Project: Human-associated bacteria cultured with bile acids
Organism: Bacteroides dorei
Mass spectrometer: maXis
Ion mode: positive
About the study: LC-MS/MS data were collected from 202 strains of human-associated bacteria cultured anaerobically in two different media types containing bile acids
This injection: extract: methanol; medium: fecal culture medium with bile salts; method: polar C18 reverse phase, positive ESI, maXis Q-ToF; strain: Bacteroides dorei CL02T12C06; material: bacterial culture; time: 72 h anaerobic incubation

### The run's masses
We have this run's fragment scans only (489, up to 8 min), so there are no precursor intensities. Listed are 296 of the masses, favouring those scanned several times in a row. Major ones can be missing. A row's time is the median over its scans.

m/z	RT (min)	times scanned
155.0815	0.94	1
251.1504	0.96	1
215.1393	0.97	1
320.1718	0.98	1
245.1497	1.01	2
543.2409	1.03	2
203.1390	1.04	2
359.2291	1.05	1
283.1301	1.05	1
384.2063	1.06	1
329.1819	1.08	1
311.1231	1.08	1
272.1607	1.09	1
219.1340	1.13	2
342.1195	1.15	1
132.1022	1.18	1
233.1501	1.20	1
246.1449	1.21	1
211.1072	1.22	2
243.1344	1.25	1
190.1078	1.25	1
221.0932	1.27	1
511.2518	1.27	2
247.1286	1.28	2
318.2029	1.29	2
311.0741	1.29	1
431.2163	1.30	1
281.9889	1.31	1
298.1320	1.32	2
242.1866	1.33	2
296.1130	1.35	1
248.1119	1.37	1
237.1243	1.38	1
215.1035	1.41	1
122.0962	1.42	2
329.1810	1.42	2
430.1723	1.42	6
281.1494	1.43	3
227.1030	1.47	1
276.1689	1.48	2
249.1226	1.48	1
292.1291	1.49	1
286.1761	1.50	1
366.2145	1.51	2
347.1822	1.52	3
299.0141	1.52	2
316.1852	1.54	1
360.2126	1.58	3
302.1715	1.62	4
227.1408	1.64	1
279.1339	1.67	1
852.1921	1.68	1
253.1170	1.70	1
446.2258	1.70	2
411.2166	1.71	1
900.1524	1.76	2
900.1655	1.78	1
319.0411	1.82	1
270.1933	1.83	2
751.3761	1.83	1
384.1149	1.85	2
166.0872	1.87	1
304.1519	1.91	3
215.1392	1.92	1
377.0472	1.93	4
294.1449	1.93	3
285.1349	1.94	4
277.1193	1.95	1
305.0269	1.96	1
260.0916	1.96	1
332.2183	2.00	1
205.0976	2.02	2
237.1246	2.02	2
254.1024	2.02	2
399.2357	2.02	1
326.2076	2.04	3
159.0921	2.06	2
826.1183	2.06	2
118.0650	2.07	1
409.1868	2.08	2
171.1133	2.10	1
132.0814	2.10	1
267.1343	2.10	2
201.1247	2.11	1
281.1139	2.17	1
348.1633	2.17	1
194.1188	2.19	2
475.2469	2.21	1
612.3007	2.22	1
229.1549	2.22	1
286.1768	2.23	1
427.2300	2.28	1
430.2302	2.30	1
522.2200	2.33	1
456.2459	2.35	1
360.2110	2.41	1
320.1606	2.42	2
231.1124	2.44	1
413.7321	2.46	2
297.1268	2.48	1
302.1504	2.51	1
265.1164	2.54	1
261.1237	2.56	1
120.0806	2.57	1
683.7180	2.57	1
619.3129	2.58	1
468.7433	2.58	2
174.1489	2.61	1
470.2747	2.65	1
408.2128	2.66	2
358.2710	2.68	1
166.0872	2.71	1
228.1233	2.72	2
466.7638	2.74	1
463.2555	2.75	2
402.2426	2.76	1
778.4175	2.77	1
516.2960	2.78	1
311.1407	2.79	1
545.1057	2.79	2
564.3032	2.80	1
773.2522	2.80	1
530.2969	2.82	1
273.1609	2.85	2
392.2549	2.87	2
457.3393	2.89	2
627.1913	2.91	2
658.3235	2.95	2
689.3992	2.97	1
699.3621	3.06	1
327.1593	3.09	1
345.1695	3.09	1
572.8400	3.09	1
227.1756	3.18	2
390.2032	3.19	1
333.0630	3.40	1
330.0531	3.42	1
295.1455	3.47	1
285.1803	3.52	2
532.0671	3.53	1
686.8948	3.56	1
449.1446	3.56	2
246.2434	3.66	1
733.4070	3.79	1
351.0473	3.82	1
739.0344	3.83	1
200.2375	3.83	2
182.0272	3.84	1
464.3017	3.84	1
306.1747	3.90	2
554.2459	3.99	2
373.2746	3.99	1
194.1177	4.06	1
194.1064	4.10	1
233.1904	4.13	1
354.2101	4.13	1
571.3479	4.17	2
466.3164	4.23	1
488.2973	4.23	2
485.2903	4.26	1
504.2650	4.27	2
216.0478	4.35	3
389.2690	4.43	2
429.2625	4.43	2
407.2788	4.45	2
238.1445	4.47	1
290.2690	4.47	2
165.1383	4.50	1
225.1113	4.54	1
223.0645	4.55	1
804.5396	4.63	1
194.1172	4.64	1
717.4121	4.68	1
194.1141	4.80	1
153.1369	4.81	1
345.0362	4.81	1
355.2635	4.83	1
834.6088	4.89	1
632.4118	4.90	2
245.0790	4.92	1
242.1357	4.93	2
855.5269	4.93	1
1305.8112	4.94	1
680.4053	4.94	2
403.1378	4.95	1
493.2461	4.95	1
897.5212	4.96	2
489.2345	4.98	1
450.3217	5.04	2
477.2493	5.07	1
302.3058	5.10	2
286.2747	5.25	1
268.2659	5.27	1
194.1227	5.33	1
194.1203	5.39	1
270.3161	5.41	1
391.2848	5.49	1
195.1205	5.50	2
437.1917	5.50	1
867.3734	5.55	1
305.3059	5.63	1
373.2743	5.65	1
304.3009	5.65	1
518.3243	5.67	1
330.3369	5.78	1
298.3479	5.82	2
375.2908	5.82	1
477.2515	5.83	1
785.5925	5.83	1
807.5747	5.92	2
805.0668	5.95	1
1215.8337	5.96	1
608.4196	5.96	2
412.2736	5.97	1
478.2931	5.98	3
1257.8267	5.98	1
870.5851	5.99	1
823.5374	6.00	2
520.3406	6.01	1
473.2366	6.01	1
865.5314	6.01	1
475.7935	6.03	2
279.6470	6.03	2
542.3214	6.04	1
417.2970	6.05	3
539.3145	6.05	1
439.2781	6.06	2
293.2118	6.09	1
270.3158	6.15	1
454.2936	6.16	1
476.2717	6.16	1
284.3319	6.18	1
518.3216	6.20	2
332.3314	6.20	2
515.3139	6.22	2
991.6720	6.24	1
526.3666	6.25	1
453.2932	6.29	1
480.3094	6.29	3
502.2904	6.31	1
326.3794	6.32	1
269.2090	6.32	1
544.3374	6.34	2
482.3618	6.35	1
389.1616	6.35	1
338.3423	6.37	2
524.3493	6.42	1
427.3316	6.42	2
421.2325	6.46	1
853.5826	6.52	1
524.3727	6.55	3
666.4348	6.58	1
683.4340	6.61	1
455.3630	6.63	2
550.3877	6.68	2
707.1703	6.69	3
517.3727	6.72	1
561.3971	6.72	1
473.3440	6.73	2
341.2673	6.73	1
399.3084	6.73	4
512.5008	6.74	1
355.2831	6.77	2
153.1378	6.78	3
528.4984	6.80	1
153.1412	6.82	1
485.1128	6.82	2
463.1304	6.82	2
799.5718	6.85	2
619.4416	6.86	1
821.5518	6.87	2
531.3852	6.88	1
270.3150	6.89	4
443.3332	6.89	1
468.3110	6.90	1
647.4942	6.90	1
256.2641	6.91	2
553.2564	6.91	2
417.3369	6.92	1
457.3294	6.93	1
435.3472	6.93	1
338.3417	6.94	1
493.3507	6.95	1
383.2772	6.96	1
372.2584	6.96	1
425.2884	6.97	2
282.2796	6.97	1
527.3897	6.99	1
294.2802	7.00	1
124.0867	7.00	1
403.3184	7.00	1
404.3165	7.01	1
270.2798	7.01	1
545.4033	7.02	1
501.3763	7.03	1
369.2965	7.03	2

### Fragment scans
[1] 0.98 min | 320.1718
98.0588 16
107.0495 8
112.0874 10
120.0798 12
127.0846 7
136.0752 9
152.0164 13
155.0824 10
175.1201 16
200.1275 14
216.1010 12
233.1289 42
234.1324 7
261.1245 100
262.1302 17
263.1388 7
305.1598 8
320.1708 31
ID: [M+H]+ of C15H21N5O3; a weak lead is N=C(N)NCCCC1NC(=O)C(Cc2ccc(O)cc2)NC1=O or something close to it. Confidence 0.60.
Peak formulas, by exact mass: 107.0495: C7H7O+; 112.0874: C5H10N3+; 120.0798: C8H10N+; 136.0752: C8H10NO+; 200.1275: C10H18NO3+; 216.1010: C13H14NO2+; 233.1289: C13H17N2O2+ (loss of C2H5N3O); 261.1245: C14H17N2O3+ (loss of CH5N3); 263.1388: C14H19N2O3+ (loss of CH3N3); 320.1708: C15H22N5O3+ precursor

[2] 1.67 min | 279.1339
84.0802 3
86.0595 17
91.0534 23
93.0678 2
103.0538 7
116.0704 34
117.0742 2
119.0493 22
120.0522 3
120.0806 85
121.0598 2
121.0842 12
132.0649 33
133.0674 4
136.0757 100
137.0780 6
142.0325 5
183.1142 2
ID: [M+H]+ of C14H18N2O4; a weak lead is tyrosyl-proline, NC(Cc1ccc(O)cc1)C(=O)N1CCCC1C(=O)O or something close to it. Confidence 0.66.
Peak formulas, by exact mass: 86.0595: C4H8NO+; 91.0534: C7H7+; 103.0538: C8H7+; 116.0704: C5H10NO2+; 119.0493: C8H7O+; 120.0806: C8H10N+; 132.0649: C5H10NO3+; 136.0757: C8H10NO+

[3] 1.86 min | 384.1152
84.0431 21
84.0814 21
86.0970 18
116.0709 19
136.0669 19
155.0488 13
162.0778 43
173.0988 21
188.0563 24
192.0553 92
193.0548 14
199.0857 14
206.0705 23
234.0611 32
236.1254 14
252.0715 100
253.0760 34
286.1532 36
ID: Likely S-N6-succinyladenosine, O=C(O)CC(Nc1ncnc2c1ncn2C1OC(CO)C(O)C1O)C(=O)O (C14H17N5O8, [M+H]+). Confidence 0.87.
Structure candidates for C14H17N5O8 [M+H]+, most likely first: S-N6-succinyladenosine, O=C(O)CC(Nc1ncnc2c1ncn2C1OC(CO)C(O)C1O)C(=O)O: 87%; none of these: 13%
Peak formulas, by exact mass: 84.0814: C5H10N+; 86.0970: C5H12N+; 116.0709: C5H10NO2+; 155.0488: C11H7O+; 162.0778: C7H8N5+; 188.0563: C8H6N5O+; 199.0857: C12H11N2O+; 206.0705: C13H8N3+; 236.1254: C11H16N4O2+•

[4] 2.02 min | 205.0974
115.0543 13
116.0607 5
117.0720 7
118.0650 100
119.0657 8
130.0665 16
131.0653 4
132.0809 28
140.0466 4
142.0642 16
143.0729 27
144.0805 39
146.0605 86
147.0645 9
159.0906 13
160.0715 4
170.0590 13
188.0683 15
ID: [M+H]+, C11H12N2O2, NC(Cc1c[nH]c2ccccc12)C(=O)O, Tryptophan [level 2].
Peak formulas, by exact mass: 115.0543: C9H7+ (loss of C2H6N2O2); 118.0650: C8H8N+ (*c1c[nH]c2ccccc12); 132.0809: C9H10N+ (*Cc1c[nH]c2ccccc12); 142.0642: C10H8N+ (loss of CH5NO2); 143.0729: C10H9N+•; 144.0805: C10H10N+ (loss of CH3NO2); 146.0605: C9H8NO+ (loss of C2H5NO); 159.0906: C10H11N2+ tryptophan immonium; 170.0590: C11H8NO+ (loss of H2O + NH3)

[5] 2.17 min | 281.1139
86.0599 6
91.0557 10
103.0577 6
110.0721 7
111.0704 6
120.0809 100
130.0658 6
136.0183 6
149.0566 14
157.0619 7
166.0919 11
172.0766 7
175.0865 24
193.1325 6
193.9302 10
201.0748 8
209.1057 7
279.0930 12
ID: [M+H]+ of C13H16N2O5; a weak lead is Asp-Phe, NC(CC(=O)O)C(=O)NC(Cc1ccccc1)C(=O)O or something close to it. Confidence 0.56.
Peak formulas, by exact mass: 86.0599: C4H8NO+; 120.0809: C8H10N+; 130.0658: C9H8N+; 175.0865: C10H11N2O+; 193.1325: C11H17N2O+ (loss of C2O4); 201.0748: C9H13O5+ (loss of C4H4N2)

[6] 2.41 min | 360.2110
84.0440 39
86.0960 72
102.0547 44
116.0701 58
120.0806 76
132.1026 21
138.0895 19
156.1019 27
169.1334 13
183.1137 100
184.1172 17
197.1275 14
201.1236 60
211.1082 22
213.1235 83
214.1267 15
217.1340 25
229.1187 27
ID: [M+H]+ of C16H29N3O6; a weak lead is Glu-Leu-Val, CC(C)CC(NC(=O)C(N)CCC(=O)O)C(=O)NC(C(=O)O)C(C)C or something close to it. Confidence 0.51.
Peak formulas, by exact mass: 84.0440: C4H6NO+; 86.0960: C5H12N+; 102.0547: C4H8NO2+; 116.0701: C5H10NO2+; 120.0806: C8H10N+; 132.1026: C6H14NO2+; 156.1019: C8H14NO2+; 169.1334: C9H17N2O+; 183.1137: C9H15N2O2+; 197.1275: C10H17N2O2+; 201.1236: C9H17N2O3+; 211.1082: C10H15N2O3+; 213.1235: C10H17N2O3+; 217.1340: C13H17N2O+; 229.1187: C10H17N2O4+

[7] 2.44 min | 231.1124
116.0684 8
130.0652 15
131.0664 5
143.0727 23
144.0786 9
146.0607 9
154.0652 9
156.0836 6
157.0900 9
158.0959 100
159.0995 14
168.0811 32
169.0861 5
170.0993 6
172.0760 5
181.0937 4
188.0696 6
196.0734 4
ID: Level 2: Tetrahydroharman-3-carboxylic acid | C13H14N2O2 | [M+H]+ | CC1NC(C(=O)O)Cc2c1[nH]c1ccccc21.
Peak formulas, by exact mass: 130.0652: C9H8N+ indolylmethyl (quinolinium); 143.0727: C10H9N+•; 146.0607: C9H8NO+ (loss of C4H7NO); 154.0652: C11H8N+ (loss of C2H7NO2); 158.0959: C11H12N+ (loss of C2H3NO2); 168.0811: C12H10N+ (loss of CH5NO2); 188.0696: C11H10NO2+ (loss of C2H5N)

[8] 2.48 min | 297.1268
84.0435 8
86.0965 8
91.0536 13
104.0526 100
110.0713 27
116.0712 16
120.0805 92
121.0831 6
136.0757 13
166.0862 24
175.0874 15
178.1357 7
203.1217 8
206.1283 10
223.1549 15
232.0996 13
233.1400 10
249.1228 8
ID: Likely H-Met-Phe-OH, CSCCC(N)C(=O)NC(Cc1ccccc1)C(=O)O or a close isomer (C14H20N2O3S, [M+H]+). Confidence 0.80.
Structure candidates for C14H20N2O3S [M+H]+, most likely first: H-Met-Phe-OH, CSCCC(N)C(=O)NC(Cc1ccccc1)C(=O)O: 46%; none of these: 54%
Peak formulas, by exact mass: 84.0435: C4H6NO+; 86.0965: C5H12N+; 91.0536: C7H7+; 104.0526: C4H10NS+; 116.0712: C5H10NO2+; 120.0805: C8H10N+; 136.0757: C8H10NO+; 166.0862: C9H12NO2+; 175.0874: C10H11N2O+; 232.0996: C10H18NO3S+ (loss of C4H3N); 249.1228: C13H17N2O3+ (loss of CH4S)

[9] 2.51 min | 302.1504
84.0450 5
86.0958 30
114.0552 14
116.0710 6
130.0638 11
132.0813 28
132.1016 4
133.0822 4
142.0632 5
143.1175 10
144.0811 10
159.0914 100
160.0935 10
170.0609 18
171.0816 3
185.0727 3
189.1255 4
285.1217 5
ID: Likely trp-pro, NC(Cc1c[nH]c2ccccc12)C(=O)N1CCCC1C(=O)O or a close isomer (C16H19N3O3, [M+H]+). Confidence 0.77.
Peak formulas, by exact mass: 84.0450: C4H6NO+; 86.0958: C5H12N+; 114.0552: C5H8NO2+; 116.0710: C5H10NO2+; 132.0813: C9H10N+; 132.1016: C6H14NO2+; 143.1175: C7H15N2O+; 144.0811: C10H10N+; 159.0914: C10H11N2+; 285.1217: C16H17N2O3+ (loss of NH3)

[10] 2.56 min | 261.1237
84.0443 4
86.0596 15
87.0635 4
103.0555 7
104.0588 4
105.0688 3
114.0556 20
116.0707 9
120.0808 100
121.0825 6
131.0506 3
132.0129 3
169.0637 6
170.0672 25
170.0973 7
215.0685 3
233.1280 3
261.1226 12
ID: Formula C14H16N2O3, ion [M+H]+. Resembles cyclo(Phe-4-Hyp) (O=C1NC(Cc2ccccc2)C(=O)N2CC(O)CC12) but not peak for peak; possibly an isomer.
Peak formulas, by exact mass: 114.0556: C5H8NO2+; 120.0808: C8H10N+; 233.1280: C13H17N2O2+ (loss of CO); 261.1226: C14H17N2O3+ precursor

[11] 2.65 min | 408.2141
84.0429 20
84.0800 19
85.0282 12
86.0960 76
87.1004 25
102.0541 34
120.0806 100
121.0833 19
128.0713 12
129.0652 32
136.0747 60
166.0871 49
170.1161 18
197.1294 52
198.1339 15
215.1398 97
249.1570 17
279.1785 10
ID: [M+H]+ of C20H29N3O6; a weak lead is Glu-Leu-Phe, CC(C)CC(NC(=O)C(N)CCC(=O)O)C(=O)NC(Cc1ccccc1)C(=O)O or something close to it. Confidence 0.55.
Peak formulas, by exact mass: 84.0800: C5H10N+; 85.0282: C4H5O2+; 86.0960: C5H12N+; 102.0541: C4H8NO2+; 120.0806: C8H10N+; 128.0713: C6H10NO2+; 129.0652: C5H9N2O2+; 136.0747: C8H10NO+; 166.0871: C9H12NO2+; 197.1294: C10H17N2O2+; 215.1398: C10H19N2O3+

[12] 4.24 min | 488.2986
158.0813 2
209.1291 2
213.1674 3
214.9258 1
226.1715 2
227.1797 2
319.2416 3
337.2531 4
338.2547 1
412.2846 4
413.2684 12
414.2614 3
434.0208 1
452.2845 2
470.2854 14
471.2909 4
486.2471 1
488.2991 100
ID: [M+Na]+ of C26H43NO6; a weak lead is glycocholic acid, CC(CCC(=O)NCC(=O)O)C1CCC2C3C(O)CC4CC(O)CCC4(C)C3CC(O)C12C or something close to it. Confidence 0.70.
Peak formulas, by exact mass: 158.0813: C7H12NO3+; 226.1715: C17H22+•; 227.1797: C17H23+; 319.2416: C24H31+; 337.2531: C24H33O+; 412.2846: C26H38NO3+; 413.2684: C26H37O4+; 470.2854: C26H41NNaO5+ (loss of H2O); 488.2991: C26H43NNaO6+ precursor

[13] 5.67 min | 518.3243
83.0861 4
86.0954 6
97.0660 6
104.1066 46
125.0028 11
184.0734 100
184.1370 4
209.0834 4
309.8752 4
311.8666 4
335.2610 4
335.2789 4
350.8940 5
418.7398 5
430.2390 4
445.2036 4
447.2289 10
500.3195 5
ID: LPC 18:3, C26H48NO7P, [M+H]+; lysophosphatidylcholine by its class-specific fragments.
Peak formulas, by exact mass: 86.0954: C5H12N+; 104.1066: C5H14NO+; 184.0734: C5H15NO4P+

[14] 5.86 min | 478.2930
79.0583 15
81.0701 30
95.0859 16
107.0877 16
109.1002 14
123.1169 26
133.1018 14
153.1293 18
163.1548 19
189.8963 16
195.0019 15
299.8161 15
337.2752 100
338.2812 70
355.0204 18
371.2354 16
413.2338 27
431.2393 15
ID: Level 3: LPE 18:2 | C23H44NO7P | [M+H]+.
Peak formulas, by exact mass: 81.0701: C6H9+; 95.0859: C7H11+; 109.1002: C8H13+; 123.1169: C9H15+; 133.1018: C10H13+; 337.2752: C21H37O3+; 338.2812: C17H41NO3P+; 371.2354: C20H36O4P+; 413.2338: C21H36NO5P+•

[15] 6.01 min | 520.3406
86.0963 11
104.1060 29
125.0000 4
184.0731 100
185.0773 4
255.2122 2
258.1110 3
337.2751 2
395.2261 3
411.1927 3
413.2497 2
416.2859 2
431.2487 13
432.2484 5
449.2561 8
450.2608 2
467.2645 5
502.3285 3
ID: Lipid: LPC 18:2 (C26H50NO7P, [M+H]+). Double-bond position and branching are not determined.
Peak formulas, by exact mass: 86.0963: C5H12N+; 104.1060: C5H14NO+; 125.0000: C2H6O4P+; 184.0731: C5H15NO4P+; 432.2484: C21H39NO6P+ (loss of C5H12O)

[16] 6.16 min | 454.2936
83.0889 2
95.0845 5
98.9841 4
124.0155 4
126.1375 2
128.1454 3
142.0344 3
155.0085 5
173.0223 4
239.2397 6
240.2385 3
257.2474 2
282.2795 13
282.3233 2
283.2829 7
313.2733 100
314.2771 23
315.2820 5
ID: Fragments are those of a lysophosphatidylethanolamine. Mass fits LPE 16:0, C21H44NO7P, as [M+H]+. The spectrum gives chain length, not branching or attachment site.
Peak formulas, by exact mass: 95.0845: C7H11+; 124.0155: C2H7NO3P+; 282.2795: C18H36NO+; 313.2733: C19H37O3+

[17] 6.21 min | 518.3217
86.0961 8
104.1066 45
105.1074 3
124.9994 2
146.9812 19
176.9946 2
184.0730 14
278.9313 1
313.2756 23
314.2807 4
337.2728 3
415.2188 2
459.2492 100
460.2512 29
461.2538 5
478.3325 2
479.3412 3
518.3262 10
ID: C24H50NO7P, [M+Na]+: LPC 16:0 or an isomer (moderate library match).
Peak formulas, by exact mass: 86.0961: C5H12N+; 104.1066: C5H14NO+; 146.9812: C2H5NaO4P+; 313.2756: C22H35N+•; 459.2492: C21H41NaO7P+ (loss of C3H9N); 518.3262: C24H50NNaO7P+ precursor

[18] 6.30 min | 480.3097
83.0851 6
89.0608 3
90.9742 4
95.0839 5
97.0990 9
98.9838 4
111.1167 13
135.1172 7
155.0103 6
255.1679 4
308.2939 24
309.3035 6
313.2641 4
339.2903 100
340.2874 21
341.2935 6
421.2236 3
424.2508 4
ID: lysophosphatidylethanolamine; LPE 18:1; C23H46NO7P; [M+H]+.
Peak formulas, by exact mass: 83.0851: C6H11+; 111.1167: C8H15+; 135.1172: C10H15+; 155.0103: C3H8O5P+; 308.2939: C20H38NO+; 339.2903: C21H39O3+

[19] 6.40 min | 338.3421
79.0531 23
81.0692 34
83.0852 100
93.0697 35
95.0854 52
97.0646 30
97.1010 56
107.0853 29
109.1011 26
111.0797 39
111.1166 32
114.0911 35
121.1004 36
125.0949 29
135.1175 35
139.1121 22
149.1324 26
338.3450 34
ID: Level 3: C22H43NO | [M+H]+ | FA 22:1 amide or isomer. The chain is known only by its carbons and double bonds.
Peak formulas, by exact mass: 81.0692: C6H9+; 83.0852: C6H11+; 93.0697: C7H9+; 95.0854: C7H11+; 97.0646: C6H9O+; 97.1010: C7H13+; 107.0853: C8H11+; 109.1011: C8H13+; 111.0797: C7H11O+; 111.1166: C8H15+; 114.0911: C6H12NO+; 121.1004: C9H13+; 135.1175: C10H15+; 139.1121: C9H15O+; 149.1324: C11H17+; 338.3450: C22H44NO+ precursor

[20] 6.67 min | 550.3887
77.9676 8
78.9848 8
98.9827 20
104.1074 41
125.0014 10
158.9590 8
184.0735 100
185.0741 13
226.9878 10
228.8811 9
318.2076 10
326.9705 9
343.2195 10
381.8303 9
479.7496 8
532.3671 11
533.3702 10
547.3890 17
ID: [M+H]+ of LPC 20:1, C28H56NO7P (rule-based lipid annotation). Double-bond position and branching are not determined.
Peak formulas, by exact mass: 104.1074: C5H14NO+; 184.0735: C5H15NO4P+

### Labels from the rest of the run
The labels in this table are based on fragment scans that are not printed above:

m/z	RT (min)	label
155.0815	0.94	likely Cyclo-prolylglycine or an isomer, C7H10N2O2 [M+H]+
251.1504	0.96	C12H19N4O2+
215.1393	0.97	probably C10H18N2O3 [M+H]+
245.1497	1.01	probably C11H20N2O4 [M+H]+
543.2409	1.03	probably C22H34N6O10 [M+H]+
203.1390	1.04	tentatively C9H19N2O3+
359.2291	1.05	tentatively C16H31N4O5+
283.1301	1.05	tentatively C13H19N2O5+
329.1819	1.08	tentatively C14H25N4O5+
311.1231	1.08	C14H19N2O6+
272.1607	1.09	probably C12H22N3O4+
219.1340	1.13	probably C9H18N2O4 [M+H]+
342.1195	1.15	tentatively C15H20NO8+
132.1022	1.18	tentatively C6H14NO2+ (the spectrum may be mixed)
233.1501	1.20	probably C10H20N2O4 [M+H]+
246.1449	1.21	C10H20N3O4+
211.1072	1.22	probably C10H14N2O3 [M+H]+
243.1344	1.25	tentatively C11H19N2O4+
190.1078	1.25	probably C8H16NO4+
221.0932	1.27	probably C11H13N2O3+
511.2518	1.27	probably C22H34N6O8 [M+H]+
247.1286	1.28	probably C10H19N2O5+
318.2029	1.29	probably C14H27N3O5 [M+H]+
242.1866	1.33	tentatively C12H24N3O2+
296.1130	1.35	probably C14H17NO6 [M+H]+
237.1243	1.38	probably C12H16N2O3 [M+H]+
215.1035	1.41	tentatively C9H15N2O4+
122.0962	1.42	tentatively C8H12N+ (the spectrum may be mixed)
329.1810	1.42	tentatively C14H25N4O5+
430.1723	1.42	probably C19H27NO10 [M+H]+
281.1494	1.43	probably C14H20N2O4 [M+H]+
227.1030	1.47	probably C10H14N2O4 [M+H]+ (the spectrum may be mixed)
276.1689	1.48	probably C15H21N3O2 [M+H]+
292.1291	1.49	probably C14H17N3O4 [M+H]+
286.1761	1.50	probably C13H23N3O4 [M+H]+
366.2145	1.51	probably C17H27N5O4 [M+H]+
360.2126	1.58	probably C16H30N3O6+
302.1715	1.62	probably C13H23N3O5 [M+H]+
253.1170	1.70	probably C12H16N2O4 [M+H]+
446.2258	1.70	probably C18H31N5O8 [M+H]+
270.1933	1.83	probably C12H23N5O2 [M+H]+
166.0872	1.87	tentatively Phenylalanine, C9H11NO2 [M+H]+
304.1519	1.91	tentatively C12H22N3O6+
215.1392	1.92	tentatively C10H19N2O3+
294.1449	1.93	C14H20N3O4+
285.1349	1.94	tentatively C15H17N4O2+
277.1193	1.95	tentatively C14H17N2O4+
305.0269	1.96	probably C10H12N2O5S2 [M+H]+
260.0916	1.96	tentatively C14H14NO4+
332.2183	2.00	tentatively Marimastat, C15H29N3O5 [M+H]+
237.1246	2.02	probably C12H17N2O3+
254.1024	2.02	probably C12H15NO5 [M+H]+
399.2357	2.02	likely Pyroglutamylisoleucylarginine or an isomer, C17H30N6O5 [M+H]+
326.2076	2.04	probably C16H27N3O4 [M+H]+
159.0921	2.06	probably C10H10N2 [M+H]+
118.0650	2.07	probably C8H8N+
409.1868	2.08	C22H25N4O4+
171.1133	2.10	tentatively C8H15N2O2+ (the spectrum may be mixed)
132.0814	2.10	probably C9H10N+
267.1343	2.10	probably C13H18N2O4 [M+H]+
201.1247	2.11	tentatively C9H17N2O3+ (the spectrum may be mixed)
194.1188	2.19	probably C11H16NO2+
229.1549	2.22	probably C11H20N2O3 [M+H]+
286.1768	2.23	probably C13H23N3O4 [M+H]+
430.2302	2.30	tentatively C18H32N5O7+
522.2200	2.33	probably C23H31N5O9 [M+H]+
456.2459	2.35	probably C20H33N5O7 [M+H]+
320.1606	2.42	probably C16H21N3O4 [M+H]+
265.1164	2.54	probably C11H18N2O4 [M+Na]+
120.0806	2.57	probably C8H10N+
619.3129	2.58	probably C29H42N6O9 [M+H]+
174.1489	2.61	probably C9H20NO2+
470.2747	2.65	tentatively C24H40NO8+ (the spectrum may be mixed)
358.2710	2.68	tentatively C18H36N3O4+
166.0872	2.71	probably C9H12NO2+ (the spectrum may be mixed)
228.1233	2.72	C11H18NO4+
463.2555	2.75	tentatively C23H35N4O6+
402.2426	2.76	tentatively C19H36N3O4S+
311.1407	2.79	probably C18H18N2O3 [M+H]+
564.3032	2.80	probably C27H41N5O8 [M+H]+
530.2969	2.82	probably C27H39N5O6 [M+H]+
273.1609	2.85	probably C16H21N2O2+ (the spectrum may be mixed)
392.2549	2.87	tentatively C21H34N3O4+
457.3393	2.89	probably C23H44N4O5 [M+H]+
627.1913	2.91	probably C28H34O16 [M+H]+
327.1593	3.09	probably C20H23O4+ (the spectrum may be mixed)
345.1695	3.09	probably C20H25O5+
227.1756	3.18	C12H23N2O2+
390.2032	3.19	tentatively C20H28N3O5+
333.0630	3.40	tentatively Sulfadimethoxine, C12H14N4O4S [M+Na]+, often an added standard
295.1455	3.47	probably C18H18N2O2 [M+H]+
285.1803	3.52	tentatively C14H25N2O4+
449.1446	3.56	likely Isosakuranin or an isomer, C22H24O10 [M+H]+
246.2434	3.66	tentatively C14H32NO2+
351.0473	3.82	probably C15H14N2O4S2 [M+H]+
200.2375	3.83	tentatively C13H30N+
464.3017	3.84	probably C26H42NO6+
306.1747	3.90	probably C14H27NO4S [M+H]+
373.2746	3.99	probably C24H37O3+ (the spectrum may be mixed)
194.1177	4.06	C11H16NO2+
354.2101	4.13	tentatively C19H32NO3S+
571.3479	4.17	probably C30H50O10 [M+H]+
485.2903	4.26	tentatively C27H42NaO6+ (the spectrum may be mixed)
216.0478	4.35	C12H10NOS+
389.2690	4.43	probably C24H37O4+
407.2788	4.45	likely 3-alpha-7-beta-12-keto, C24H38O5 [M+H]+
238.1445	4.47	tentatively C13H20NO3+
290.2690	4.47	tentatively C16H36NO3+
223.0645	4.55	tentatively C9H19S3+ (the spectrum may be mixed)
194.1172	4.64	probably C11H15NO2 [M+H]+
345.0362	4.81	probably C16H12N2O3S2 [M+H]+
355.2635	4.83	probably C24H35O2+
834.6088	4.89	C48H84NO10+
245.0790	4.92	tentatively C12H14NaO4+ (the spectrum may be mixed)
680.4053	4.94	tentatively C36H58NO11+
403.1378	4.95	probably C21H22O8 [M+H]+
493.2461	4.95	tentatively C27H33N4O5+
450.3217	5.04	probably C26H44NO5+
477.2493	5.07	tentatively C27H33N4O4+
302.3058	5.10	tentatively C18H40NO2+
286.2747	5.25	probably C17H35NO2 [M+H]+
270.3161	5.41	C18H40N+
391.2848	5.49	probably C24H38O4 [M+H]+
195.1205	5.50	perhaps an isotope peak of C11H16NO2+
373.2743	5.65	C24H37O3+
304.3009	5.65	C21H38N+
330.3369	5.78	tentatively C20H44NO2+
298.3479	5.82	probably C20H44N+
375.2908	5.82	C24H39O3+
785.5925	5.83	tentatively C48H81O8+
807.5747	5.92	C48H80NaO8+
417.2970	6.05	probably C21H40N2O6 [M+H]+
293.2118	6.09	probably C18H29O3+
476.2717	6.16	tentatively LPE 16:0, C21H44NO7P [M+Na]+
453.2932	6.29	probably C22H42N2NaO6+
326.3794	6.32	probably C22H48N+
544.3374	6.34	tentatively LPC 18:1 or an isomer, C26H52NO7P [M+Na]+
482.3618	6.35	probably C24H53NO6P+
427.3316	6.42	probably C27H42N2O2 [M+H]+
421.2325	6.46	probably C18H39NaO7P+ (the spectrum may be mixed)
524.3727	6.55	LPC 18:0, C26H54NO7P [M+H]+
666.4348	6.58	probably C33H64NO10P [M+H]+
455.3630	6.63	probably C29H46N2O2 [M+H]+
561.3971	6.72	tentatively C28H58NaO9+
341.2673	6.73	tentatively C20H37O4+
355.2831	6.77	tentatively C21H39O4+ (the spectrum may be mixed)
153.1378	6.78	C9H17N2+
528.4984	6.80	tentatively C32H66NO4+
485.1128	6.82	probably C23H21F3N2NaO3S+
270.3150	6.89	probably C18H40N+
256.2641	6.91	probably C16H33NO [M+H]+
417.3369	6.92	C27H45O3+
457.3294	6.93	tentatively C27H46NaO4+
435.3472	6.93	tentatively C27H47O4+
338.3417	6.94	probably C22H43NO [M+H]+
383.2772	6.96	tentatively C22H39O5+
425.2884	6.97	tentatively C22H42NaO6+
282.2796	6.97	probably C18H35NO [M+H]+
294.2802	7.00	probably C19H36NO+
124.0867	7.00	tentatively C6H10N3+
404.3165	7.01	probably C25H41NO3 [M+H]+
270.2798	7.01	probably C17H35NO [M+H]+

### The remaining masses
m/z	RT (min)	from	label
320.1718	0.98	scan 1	tentatively N=C(N)NCCCC1NC(=O)C(Cc2ccc(O)cc2)NC1=O or an isomer, C15H21N5O3 [M+H]+
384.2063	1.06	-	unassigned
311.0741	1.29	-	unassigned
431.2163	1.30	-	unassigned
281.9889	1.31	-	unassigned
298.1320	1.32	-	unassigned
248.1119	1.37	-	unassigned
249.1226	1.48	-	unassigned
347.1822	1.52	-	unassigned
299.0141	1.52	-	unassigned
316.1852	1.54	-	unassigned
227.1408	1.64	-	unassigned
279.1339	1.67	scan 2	tentatively tyrosyl-proline or an isomer, C14H18N2O4 [M+H]+
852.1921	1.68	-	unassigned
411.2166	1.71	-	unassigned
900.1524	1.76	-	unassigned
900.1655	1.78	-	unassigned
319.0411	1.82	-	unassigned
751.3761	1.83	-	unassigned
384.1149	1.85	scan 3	likely S-N6-succinyladenosine, C14H17N5O8 [M+H]+
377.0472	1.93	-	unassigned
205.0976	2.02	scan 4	putatively Tryptophan, C11H12N2O2 [M+H]+
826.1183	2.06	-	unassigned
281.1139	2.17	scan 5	tentatively Asp-Phe or an isomer, C13H16N2O5 [M+H]+
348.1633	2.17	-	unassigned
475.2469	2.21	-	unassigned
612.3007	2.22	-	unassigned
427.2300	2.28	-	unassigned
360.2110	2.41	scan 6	tentatively Glu-Leu-Val or an isomer, C16H29N3O6 [M+H]+
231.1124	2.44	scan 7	putatively Tetrahydroharman-3-carboxylic acid, C13H14N2O2 [M+H]+
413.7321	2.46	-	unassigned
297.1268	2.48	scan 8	likely H-Met-Phe-OH or an isomer, C14H20N2O3S [M+H]+
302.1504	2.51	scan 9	likely trp-pro or an isomer, C16H19N3O3 [M+H]+
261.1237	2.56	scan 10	tentatively cyclo(Phe-4-Hyp) or an isomer, C14H16N2O3 [M+H]+
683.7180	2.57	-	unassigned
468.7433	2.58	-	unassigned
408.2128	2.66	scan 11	tentatively Glu-Leu-Phe or an isomer, C20H29N3O6 [M+H]+
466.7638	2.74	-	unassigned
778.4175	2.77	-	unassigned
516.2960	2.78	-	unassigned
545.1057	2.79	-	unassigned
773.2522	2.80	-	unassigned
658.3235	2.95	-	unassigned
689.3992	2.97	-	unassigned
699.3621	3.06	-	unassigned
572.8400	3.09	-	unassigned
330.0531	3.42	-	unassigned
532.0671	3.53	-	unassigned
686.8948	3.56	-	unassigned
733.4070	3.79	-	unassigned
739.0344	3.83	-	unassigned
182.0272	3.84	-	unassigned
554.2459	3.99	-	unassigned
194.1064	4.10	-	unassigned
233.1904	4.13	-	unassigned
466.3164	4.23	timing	probably [M+H]+ of the molecule that gives 488.2973 (tentatively glycocholic acid or an isomer)
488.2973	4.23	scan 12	tentatively glycocholic acid or an isomer, C26H43NO6 [M+Na]+
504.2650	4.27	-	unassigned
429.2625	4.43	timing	probably [M+Na]+ of the molecule that gives 407.2788 (likely 3-alpha-7-beta-12-keto)
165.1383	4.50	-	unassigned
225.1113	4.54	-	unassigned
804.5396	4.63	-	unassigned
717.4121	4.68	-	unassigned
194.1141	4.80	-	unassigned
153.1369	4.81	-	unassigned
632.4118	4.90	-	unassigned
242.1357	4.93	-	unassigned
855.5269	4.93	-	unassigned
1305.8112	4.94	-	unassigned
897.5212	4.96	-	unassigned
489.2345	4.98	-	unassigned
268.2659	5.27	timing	probably [M+H-H2O]+ of the molecule that gives 286.2747 (C17H35NO2)
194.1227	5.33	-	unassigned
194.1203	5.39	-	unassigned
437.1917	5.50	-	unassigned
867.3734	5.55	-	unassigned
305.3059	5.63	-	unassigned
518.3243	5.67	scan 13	LPC 18:3, C26H48NO7P [M+H]+
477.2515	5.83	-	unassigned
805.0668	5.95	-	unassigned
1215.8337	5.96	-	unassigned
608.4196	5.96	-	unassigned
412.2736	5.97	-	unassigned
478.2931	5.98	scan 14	LPE 18:2, C23H44NO7P [M+H]+
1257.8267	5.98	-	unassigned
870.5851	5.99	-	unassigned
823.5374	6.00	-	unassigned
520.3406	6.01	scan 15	LPC 18:2, C26H50NO7P [M+H]+
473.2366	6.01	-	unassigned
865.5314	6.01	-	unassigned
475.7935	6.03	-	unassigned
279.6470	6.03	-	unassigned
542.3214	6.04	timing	probably [M+Na]+ of the molecule that gives 520.3406 (LPC 18:2)
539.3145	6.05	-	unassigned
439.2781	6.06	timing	probably [M+Na]+ of the molecule that gives 417.2970 (C21H40N2O6)
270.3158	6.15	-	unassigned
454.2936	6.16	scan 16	LPE 16:0, C21H44NO7P [M+H]+
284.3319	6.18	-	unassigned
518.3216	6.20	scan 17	tentatively LPC 16:0 or an isomer, C24H50NO7P [M+Na]+
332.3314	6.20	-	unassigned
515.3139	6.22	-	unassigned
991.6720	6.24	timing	probably [2M+H]+ of the molecule that gives 518.3216 (tentatively LPC 16:0 or an isomer)
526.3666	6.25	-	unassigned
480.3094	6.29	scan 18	LPE 18:1, C23H46NO7P [M+H]+
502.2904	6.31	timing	probably [M+Na]+ of the molecule that gives 480.3094 (LPE 18:1)
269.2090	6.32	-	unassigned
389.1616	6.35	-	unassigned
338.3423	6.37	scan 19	tentatively FA 22:1 amide or an isomer, C22H43NO [M+H]+, usually a lab contaminant
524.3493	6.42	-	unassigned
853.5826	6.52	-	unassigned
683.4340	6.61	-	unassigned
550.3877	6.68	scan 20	LPC 20:1, C28H56NO7P [M+H]+
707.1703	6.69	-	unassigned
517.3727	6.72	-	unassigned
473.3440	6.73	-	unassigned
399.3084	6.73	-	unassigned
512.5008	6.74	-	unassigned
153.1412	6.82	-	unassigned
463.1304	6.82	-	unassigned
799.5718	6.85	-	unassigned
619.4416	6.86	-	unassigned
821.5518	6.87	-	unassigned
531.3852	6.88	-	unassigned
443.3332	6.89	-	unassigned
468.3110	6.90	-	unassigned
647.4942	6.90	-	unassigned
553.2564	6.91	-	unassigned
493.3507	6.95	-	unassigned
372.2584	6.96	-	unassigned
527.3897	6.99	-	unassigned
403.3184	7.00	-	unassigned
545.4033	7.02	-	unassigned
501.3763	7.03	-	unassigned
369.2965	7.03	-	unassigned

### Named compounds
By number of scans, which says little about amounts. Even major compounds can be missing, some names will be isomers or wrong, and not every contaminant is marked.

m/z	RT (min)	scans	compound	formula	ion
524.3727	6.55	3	LPC 18:0	C26H54NO7P	[M+H]+
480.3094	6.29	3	LPE 18:1	C23H46NO7P	[M+H]+
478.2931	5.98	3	LPE 18:2	C23H44NO7P	[M+H]+
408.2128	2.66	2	tentatively Glu-Leu-Phe or an isomer	C20H29N3O6	[M+H]+
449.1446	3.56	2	likely Isosakuranin or an isomer	C22H24O10	[M+H]+
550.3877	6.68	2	LPC 20:1	C28H56NO7P	[M+H]+
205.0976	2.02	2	putatively Tryptophan	C11H12N2O2	[M+H]+
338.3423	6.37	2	tentatively FA 22:1 amide or an isomer, usually a lab contaminant	C22H43NO	[M+H]+
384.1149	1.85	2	likely S-N6-succinyladenosine	C14H17N5O8	[M+H]+
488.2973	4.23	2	tentatively glycocholic acid or an isomer	C26H43NO6	[M+Na]+
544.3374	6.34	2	tentatively LPC 18:1 or an isomer	C26H52NO7P	[M+Na]+
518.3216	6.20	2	tentatively LPC 16:0 or an isomer	C24H50NO7P	[M+Na]+
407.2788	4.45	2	likely 3-alpha-7-beta-12-keto	C24H38O5	[M+H]+
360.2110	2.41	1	tentatively Glu-Leu-Val or an isomer	C16H29N3O6	[M+H]+
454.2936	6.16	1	LPE 16:0	C21H44NO7P	[M+H]+
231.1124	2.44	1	putatively Tetrahydroharman-3-carboxylic acid	C13H14N2O2	[M+H]+
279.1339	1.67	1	tentatively tyrosyl-proline or an isomer	C14H18N2O4	[M+H]+
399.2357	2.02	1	likely Pyroglutamylisoleucylarginine or an isomer	C17H30N6O5	[M+H]+
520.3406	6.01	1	LPC 18:2	C26H50NO7P	[M+H]+
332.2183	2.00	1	tentatively Marimastat	C15H29N3O5	[M+H]+
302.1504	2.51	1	likely trp-pro or an isomer	C16H19N3O3	[M+H]+
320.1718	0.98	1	tentatively N=C(N)NCCCC1NC(=O)C(Cc2ccc(O)cc2)NC1=O or an isomer	C15H21N5O3	[M+H]+
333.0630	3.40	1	tentatively Sulfadimethoxine, often an added standard	C12H14N4O4S	[M+Na]+
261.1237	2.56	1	tentatively cyclo(Phe-4-Hyp) or an isomer	C14H16N2O3	[M+H]+
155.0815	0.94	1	likely Cyclo-prolylglycine or an isomer	C7H10N2O2	[M+H]+
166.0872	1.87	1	tentatively Phenylalanine	C9H11NO2	[M+H]+
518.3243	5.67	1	LPC 18:3	C26H48NO7P	[M+H]+
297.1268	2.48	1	likely H-Met-Phe-OH or an isomer	C14H20N2O3S	[M+H]+
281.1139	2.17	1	tentatively Asp-Phe or an isomer	C13H16N2O5	[M+H]+